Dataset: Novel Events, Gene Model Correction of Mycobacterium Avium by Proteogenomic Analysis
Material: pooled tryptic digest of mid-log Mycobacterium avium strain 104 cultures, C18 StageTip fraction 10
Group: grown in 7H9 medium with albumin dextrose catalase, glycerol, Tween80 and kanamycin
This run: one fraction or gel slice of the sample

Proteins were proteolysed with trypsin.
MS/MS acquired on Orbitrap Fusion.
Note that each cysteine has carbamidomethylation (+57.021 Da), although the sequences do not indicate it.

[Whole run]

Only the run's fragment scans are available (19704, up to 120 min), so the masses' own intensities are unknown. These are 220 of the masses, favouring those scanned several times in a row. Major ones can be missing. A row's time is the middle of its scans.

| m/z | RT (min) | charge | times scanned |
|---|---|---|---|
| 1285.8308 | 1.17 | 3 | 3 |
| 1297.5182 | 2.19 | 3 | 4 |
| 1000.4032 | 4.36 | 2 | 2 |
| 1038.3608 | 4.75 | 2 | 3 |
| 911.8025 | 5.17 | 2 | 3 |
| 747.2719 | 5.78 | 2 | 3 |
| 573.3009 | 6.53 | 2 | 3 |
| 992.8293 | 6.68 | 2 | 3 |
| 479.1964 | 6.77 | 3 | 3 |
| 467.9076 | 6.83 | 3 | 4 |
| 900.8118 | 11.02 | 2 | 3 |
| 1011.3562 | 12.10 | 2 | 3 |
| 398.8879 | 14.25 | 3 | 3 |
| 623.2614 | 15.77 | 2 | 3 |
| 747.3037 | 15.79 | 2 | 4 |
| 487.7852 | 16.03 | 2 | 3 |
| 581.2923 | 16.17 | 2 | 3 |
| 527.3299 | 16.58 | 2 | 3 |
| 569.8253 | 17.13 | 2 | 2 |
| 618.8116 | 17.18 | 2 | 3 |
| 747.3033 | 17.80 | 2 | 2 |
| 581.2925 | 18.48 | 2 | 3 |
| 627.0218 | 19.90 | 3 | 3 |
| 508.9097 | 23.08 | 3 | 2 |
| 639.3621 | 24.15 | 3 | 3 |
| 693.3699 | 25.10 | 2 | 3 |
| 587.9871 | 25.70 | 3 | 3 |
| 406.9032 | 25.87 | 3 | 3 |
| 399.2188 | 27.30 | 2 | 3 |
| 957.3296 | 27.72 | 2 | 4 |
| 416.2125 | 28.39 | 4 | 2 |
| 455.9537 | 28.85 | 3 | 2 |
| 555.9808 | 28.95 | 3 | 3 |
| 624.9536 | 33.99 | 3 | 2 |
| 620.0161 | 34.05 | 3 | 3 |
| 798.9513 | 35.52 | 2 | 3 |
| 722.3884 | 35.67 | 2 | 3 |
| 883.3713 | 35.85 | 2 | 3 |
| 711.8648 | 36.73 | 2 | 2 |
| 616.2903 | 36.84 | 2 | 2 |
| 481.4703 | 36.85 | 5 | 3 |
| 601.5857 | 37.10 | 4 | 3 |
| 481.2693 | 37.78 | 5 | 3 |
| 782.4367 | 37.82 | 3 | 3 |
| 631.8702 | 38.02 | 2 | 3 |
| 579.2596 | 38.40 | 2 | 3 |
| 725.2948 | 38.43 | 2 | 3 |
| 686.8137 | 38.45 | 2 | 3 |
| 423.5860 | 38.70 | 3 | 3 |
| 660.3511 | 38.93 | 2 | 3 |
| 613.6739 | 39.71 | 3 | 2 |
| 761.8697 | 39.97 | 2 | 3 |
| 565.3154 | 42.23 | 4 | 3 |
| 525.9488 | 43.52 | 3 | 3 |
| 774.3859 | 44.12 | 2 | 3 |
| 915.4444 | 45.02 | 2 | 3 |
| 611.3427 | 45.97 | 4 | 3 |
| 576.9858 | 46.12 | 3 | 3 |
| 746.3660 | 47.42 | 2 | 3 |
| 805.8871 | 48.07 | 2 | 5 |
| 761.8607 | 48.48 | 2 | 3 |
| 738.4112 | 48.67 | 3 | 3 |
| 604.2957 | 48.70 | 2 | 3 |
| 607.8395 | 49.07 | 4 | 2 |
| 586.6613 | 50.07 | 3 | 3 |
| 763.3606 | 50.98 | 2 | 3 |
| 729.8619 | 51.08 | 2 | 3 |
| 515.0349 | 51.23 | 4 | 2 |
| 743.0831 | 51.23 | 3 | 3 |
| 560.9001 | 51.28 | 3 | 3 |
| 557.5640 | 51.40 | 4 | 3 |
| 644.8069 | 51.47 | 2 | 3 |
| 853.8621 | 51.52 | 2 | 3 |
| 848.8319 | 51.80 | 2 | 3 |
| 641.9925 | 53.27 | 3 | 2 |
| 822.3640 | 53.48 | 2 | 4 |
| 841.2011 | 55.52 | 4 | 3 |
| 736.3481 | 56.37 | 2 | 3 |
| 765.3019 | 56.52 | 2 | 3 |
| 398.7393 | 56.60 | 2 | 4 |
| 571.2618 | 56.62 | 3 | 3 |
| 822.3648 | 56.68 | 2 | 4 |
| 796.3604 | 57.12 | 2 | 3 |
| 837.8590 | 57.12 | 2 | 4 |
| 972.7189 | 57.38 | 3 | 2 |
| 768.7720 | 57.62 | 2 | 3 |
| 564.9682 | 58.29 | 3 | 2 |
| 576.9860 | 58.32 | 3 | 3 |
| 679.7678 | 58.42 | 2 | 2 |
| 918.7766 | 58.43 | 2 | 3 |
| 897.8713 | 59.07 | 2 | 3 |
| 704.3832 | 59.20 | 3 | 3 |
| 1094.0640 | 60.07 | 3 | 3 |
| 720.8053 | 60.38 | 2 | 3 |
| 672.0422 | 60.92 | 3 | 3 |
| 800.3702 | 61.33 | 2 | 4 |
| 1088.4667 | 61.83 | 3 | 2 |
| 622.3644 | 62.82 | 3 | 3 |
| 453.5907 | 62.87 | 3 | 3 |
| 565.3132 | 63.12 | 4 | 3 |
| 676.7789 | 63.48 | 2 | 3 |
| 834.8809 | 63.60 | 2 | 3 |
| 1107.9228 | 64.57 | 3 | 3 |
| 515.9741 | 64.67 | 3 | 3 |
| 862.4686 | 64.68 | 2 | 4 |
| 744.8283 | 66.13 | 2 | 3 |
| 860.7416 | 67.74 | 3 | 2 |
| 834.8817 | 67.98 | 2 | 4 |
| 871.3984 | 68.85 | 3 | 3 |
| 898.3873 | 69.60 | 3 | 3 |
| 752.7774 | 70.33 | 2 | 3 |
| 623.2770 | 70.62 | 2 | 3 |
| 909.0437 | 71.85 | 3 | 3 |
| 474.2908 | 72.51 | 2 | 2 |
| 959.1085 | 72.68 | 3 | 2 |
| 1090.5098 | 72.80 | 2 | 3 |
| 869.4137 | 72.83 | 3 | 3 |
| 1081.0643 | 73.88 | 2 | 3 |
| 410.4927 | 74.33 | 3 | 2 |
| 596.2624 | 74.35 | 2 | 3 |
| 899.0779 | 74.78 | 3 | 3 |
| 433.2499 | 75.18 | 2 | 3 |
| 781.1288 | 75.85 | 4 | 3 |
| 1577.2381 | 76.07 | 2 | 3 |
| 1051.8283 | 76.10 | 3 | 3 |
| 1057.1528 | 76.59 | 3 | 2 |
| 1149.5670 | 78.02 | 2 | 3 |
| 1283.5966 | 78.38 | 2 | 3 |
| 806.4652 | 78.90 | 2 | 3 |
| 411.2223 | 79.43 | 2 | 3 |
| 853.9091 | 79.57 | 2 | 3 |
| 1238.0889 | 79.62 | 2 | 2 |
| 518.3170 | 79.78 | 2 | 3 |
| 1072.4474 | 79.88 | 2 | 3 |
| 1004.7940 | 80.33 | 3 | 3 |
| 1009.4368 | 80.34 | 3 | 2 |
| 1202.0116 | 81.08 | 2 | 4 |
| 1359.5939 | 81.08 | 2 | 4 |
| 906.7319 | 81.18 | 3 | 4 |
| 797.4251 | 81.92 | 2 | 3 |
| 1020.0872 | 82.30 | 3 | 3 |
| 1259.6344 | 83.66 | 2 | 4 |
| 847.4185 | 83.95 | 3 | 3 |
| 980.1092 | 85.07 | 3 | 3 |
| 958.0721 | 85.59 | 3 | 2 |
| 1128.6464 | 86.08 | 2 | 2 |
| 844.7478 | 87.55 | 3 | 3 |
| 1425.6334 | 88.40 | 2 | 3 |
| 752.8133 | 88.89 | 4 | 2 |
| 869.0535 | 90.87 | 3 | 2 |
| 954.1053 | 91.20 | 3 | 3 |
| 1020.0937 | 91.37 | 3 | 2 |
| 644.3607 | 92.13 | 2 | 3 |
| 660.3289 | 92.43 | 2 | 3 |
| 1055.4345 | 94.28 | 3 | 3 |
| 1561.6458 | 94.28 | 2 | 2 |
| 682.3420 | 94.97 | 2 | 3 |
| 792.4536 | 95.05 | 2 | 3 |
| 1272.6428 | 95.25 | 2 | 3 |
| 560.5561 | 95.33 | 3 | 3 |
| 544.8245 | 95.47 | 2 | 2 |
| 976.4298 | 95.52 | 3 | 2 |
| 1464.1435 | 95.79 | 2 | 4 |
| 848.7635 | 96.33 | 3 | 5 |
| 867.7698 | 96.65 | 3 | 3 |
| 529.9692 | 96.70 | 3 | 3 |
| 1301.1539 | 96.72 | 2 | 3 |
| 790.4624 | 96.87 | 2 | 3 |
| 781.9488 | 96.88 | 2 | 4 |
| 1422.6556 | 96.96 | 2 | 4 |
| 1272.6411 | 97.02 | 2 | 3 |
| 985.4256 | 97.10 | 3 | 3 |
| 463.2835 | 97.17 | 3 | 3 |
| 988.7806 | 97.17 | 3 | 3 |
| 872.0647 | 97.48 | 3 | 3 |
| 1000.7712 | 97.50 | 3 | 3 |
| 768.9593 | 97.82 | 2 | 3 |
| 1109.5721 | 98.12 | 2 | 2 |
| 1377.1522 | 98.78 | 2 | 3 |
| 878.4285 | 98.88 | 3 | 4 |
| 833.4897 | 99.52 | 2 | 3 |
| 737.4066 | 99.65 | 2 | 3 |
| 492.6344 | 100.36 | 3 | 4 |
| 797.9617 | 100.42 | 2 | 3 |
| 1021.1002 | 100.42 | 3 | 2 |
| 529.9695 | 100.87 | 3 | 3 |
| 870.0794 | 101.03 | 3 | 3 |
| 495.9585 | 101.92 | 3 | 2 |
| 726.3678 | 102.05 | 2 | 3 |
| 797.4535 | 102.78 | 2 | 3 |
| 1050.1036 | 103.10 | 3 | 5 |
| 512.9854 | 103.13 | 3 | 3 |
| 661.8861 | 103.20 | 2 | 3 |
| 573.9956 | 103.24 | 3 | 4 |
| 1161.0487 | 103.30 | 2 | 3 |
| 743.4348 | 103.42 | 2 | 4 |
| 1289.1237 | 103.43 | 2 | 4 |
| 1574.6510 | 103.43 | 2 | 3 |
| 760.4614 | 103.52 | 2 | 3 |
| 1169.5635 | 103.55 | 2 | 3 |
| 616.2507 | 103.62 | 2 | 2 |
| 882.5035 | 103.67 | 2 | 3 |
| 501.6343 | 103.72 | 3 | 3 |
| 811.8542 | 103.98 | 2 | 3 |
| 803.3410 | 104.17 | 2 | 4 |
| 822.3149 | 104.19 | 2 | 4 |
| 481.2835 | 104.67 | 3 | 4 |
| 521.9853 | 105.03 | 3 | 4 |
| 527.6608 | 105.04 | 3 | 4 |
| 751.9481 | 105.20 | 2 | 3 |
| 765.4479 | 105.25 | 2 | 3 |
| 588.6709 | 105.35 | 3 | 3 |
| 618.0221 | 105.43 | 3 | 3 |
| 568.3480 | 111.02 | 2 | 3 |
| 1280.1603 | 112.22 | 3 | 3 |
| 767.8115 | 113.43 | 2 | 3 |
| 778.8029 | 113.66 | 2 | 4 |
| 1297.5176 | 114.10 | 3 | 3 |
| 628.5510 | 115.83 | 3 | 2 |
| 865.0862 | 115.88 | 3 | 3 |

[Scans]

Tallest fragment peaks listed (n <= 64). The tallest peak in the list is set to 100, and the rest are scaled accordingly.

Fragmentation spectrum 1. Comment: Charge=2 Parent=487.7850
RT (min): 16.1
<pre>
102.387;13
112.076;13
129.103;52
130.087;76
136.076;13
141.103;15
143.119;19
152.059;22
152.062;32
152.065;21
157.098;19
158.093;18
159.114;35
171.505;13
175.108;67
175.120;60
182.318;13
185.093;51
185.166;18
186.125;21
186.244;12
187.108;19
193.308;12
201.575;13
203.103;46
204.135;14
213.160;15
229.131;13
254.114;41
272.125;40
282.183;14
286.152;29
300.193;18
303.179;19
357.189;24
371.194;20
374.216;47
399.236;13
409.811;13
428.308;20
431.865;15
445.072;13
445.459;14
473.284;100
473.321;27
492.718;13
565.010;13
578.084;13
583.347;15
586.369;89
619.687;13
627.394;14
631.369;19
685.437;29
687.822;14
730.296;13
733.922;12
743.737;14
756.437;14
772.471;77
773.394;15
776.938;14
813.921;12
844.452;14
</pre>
Ion assignments: y1 at 175.120 | y3 at 303.179 | y4 at 374.216 | y5 at 473.284 | y6 at 586.369 | y7 at 685.437 | y8 at 772.471 | b2 at 203.103 | y1-NH3 at 158.093 | y2-NH3 at 229.131 | y3-NH3 at 286.152 | y4-NH3 at 357.189 | b2-H2O at 185.093 | b3-H2O at 272.125 | b4-H2O at 371.194 | b6-H2O at 583.347 | a2 at 175.108 | internal-SV-CO at 159.114 | internal-VI-CO at 185.166 | internal-SV at 187.108 | internal-VI at 213.160 | internal-SVI-H2O at 282.183 | internal-SVI at 300.193
Leading candidate: TTSVIVAGAR [high, 99%]
From: Probable acetyl-CoA acetyltransferase (MAV_1544, A0A0H2ZWE8)

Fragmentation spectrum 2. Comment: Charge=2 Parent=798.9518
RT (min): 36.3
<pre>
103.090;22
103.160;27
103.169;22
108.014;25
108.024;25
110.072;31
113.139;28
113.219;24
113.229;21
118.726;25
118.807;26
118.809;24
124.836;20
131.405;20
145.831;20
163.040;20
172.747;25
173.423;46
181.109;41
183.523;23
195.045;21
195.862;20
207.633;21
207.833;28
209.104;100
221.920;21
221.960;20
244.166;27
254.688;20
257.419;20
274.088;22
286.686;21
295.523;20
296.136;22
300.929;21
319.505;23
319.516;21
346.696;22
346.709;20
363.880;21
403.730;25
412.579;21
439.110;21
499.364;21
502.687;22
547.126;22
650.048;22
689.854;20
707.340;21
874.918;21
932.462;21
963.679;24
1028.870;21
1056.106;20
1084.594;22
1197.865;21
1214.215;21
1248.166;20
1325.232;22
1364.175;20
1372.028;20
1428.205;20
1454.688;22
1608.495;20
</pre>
Ion assignments: y2 at 244.166 | b2 at 209.104 | b3 at 296.136 | a2 at 181.109 | Imm-H at 110.072
Leading candidate: HASIIILTSGTTGTPK [low, 60%]
From: Long-chain-fatty-acid--CoA ligase FadD13 (MAV_4891, A0A0H2ZQY9), if the peptide is right

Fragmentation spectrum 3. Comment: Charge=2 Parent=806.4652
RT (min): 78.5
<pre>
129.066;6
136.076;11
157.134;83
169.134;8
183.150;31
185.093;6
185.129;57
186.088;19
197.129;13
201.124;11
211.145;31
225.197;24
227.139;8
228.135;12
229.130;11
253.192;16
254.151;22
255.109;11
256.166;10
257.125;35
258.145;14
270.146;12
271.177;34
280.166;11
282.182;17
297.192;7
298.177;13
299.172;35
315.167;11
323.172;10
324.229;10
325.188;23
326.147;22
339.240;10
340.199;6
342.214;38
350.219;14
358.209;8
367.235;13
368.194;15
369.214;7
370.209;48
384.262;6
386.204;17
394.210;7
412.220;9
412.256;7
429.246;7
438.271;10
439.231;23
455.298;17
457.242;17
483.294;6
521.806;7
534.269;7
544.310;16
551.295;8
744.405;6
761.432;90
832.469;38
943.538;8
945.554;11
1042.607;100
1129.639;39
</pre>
Ion assignments: y5 at 551.295 | y7 at 761.432 | y8 at 832.469 | y9 at 945.554 | y10 at 1042.607 | y10^2 at 521.806 | y11 at 1129.639 | b2 at 185.129 | b3 at 256.166 | b5 at 370.209 | b6 at 483.294 | y5-NH3 at 534.269 | y7-NH3 at 744.405 | a2 at 157.134 | a5 at 342.214 | a6 at 455.298 | internal-AG at 129.066 | internal-PL-CO at 183.150 | internal-SP at 185.093 | internal-AGG at 186.088 | internal-LS at 201.124 | internal-PL at 211.145 | internal-GGL at 228.135 | internal-GLS at 258.145 | internal-LSP-H2O at 280.166 | internal-PLA at 282.182 | internal-LSP at 298.177 | internal-IAGG at 299.172 | internal-GGLS at 315.167 | internal-SPLA at 369.214 | Imm-Y at 136.076
Leading candidate: AIAGGLSPLAPLRGGYV [high, 99%]
From: Ppe family protein (MAV_2906, A0A0H2ZTZ0)

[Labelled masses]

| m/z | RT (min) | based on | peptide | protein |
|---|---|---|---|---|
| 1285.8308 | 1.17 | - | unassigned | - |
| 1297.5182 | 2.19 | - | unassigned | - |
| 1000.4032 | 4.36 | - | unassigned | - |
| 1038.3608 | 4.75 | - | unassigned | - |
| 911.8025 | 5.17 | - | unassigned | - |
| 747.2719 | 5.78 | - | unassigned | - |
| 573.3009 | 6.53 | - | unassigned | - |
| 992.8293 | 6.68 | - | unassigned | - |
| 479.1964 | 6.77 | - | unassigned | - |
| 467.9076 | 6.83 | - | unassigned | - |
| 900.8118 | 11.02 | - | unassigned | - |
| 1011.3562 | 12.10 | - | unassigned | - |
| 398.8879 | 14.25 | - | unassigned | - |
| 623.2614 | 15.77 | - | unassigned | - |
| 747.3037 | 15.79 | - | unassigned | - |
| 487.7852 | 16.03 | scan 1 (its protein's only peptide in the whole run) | TTSVIVAGAR | Probable acetyl-CoA acetyltransferase (A0A0H2ZWE8) (rests on one peptide) |
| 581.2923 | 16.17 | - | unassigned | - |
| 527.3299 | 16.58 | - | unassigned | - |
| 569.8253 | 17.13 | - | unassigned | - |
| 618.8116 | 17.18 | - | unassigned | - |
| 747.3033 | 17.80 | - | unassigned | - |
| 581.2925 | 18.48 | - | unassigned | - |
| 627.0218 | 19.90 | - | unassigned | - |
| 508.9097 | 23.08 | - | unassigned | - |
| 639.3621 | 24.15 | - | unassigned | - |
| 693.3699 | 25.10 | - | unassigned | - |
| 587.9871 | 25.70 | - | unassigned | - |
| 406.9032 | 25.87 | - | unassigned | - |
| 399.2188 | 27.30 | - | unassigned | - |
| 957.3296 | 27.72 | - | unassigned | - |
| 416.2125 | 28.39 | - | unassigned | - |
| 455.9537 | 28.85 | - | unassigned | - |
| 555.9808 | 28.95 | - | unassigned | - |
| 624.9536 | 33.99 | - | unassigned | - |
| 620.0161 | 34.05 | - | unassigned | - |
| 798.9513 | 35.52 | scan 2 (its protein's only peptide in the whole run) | HASIIILTSGTTGTPK (uncertain) | Long-chain-fatty-acid--CoA ligase FadD13 (A0A0H2ZQY9), if the peptide is right (rests on one peptide) |
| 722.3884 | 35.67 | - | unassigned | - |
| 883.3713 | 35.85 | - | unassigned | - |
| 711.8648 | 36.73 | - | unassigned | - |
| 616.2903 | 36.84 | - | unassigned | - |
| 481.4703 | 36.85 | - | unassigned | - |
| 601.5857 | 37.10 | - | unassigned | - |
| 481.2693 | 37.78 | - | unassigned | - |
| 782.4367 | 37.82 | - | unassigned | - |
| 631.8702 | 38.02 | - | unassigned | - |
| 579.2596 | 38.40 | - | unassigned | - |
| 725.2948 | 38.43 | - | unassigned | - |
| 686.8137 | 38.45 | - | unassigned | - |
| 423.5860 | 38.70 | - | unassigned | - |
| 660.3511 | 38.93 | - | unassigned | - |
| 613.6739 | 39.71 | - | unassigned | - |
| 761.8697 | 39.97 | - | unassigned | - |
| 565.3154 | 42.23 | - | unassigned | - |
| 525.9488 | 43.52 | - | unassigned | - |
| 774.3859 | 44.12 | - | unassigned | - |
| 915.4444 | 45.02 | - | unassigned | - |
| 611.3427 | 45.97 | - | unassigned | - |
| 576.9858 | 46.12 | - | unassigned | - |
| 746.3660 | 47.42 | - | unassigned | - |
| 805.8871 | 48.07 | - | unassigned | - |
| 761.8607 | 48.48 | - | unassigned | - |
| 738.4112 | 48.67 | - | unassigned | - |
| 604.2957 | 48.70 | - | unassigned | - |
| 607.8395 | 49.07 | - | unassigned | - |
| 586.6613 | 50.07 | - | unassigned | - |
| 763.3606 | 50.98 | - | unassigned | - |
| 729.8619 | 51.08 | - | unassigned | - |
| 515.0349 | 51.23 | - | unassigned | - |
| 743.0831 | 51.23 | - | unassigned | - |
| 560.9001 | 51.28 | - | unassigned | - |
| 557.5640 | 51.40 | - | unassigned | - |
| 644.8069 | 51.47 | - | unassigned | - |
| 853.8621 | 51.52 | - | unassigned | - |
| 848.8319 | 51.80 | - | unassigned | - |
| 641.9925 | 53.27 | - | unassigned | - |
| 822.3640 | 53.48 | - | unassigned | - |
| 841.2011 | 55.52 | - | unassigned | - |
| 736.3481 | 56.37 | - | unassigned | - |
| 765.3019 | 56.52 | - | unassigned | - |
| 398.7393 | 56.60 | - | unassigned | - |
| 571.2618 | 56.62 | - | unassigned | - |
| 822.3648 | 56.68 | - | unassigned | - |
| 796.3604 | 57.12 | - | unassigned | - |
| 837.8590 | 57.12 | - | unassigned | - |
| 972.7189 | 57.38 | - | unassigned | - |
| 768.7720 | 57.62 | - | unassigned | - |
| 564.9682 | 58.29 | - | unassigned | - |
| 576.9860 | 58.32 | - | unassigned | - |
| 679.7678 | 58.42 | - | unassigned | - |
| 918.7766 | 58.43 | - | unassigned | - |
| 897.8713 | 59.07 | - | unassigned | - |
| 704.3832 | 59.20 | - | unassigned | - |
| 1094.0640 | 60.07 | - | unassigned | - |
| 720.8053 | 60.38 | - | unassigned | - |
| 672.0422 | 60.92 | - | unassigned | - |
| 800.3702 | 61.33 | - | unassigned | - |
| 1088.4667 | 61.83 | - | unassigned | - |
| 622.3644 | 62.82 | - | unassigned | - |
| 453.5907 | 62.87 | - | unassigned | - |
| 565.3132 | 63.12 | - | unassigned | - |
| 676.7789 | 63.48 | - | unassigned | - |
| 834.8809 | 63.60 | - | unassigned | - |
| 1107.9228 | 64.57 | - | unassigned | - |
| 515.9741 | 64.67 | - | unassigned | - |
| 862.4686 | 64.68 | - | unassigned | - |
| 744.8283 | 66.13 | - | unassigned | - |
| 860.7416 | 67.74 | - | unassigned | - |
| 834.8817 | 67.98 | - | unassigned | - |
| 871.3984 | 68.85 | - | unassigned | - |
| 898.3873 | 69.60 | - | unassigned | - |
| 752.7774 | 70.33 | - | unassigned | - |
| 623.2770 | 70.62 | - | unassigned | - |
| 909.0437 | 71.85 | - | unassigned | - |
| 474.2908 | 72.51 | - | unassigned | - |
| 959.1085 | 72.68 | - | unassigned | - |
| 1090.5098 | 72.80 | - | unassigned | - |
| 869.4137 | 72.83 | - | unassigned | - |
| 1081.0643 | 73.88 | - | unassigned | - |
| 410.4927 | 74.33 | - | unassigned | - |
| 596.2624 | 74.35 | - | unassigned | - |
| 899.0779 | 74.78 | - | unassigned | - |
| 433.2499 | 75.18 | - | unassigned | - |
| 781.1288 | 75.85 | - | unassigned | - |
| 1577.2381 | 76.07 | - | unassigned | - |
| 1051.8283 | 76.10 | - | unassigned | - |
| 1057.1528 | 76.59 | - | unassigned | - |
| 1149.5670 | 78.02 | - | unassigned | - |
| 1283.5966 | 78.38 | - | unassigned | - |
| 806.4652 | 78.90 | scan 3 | AIAGGLSPLAPLRGGYV | Ppe family protein (A0A0H2ZTZ0) |
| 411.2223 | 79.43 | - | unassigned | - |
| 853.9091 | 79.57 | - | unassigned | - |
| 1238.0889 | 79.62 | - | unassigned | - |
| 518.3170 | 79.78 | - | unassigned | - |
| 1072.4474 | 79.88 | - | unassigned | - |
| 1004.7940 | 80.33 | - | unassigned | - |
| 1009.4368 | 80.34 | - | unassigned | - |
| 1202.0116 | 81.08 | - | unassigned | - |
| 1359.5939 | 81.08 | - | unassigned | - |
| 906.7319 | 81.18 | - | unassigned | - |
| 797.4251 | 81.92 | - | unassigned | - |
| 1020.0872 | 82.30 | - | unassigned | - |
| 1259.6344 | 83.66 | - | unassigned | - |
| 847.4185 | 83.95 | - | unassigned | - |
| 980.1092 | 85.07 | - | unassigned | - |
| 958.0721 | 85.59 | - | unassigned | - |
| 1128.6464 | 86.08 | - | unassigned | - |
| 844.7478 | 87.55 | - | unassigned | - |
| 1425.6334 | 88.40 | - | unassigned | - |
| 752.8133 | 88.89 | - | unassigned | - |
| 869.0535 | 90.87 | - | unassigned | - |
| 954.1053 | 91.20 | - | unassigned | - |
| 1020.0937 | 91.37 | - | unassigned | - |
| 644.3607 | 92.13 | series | probably an ethoxylated polymer, in a series 44.026 Da apart in neutral mass | - |
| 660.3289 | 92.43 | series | probably an ethoxylated polymer, in a series 44.026 Da apart in neutral mass | - |
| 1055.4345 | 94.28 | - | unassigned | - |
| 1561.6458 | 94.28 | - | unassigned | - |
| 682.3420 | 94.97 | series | probably an ethoxylated polymer, in a series 44.026 Da apart in neutral mass | - |
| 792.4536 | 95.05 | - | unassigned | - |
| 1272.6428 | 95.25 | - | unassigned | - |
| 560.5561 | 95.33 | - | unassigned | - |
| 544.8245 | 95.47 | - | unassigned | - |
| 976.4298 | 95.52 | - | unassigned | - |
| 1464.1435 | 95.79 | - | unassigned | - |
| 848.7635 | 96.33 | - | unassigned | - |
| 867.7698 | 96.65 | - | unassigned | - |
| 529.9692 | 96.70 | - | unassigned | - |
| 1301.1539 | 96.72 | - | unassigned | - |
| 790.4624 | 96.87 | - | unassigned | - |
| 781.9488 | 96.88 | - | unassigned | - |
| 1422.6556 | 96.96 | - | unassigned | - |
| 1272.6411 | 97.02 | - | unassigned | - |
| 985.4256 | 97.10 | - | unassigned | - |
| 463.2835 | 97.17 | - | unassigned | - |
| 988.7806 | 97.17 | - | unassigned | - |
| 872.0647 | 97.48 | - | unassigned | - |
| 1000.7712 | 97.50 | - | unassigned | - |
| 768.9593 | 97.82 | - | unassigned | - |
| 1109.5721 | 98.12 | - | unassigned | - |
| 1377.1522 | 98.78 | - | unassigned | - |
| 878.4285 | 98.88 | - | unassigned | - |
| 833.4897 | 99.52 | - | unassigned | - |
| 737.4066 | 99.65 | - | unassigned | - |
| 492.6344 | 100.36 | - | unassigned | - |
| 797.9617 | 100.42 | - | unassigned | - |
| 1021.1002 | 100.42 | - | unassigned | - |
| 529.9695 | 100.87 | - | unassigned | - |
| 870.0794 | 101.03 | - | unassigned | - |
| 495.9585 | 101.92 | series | probably an ethoxylated polymer, in a series 44.026 Da apart in neutral mass | - |
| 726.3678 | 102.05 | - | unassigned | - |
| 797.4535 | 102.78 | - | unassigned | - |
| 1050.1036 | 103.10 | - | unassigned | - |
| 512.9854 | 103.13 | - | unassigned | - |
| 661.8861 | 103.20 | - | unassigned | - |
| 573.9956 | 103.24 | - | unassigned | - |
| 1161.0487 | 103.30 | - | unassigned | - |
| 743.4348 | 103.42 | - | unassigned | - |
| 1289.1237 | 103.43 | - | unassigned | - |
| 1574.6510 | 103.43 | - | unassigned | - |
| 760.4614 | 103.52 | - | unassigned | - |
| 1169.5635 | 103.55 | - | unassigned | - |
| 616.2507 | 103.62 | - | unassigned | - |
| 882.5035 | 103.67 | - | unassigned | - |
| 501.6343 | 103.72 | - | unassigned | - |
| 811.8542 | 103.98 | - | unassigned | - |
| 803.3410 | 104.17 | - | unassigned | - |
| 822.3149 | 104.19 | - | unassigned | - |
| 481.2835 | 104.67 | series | probably an ethoxylated polymer, in a series 44.026 Da apart in neutral mass | - |
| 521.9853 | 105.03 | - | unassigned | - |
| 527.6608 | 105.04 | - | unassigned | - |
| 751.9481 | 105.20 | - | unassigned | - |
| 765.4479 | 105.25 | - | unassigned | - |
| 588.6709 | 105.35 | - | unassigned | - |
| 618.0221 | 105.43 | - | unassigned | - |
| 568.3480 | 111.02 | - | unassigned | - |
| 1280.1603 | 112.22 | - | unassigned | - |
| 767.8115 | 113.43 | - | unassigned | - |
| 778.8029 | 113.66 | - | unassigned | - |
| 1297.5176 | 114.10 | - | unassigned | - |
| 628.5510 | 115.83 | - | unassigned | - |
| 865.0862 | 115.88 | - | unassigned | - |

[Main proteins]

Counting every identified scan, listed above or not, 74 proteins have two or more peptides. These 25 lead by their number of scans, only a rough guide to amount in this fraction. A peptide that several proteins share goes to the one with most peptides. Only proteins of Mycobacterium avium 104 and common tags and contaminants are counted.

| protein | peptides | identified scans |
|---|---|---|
| Oxidoreductase, short chain dehydrogenase/reductase family protein (MAV_4916, A0A0H3A2P2) | 6 | 11 |
| Cell wall synthesis protein Wag31 (wag31, A0A2A3L3G0) | 3 | 10 |
| methylmalonate-semialdehyde dehydrogenase (CoA acylating) (mmsA, A0A0H2ZRZ0) | 7 | 9 |
| Adenine specific DNA methylase Mod (MAV_0275, A0A0H2ZSX9) | 6 | 6 |
| Chaperonin GroEL 2 (groEL2, A0QLP6) | 4 | 6 |
| non-specific serine/threonine protein kinase (MAV_4238, A0A0H3A0W2) | 3 | 6 |
| Elongation factor Tu (tuf, A0QL35) | 5 | 5 |
| Helicase/UvrB N-terminal domain-containing protein (MAV_0274, A0A0H3A2C4) | 4 | 5 |
| Septum formation-related domain-containing protein (MAV_0192, A0A0H3A010) | 4 | 5 |
| Haloalkane dehalogenase (dhmA, Q73Y99, Mycolicibacterium paratuberculosis) | 3 | 5 |
| Propionate 3-nitronate monooxygenase (MAV_2990, A0A0H3A0H8) | 3 | 5 |
| Electron transfer flavoprotein subunit beta (MAV_3876, A0A0H3A3H5) | 3 | 5 |
| Deazaflavin-dependent nitroreductase (MAV_3442, A0A0H3A129) | 3 | 5 |
| Probable cation-transporting ATPase I (DFS55_00815, A0A3B6X2L7) | 3 | 5 |
| Cell division protein FtsZ (ftsZ, A0AAI8X2L5) | 4 | 4 |
| Small ribosomal subunit protein uS4 (rpsD, A0QKU6) | 3 | 4 |
| Ppe family protein (MAV_2906, A0A0H2ZTZ0) | 3 | 4 |
| Acetyl-CoA acetyltransferase (MAV_1276, A0A0H3A1M3) | 3 | 4 |
| Small ribosomal subunit protein uS8 (rpsH, A0QKZ8) | 2 | 4 |
| p450 heme-thiolate protein (MAV_2931, A0A0H2ZZJ8) | 2 | 4 |
| thioredoxin-dependent peroxiredoxin (MAV_1653, A0A0H3A4E3) | 2 | 4 |
| Large ribosomal subunit protein uL4 (rplD, A0QL17) | 3 | 3 |
| Isocitrate dehydrogenase [NADP] (MAV_4313, A0A0H2ZT90) | 3 | 3 |
| Dihydrolipoamide acetyltransferase component of pyruvate dehydrogenase complex (sucB, A0A0H2ZWB0) | 3 | 3 |
| Probable aldehyde dehydrogenase (MAV_4691, A0A0H2ZWB2) | 3 | 3 |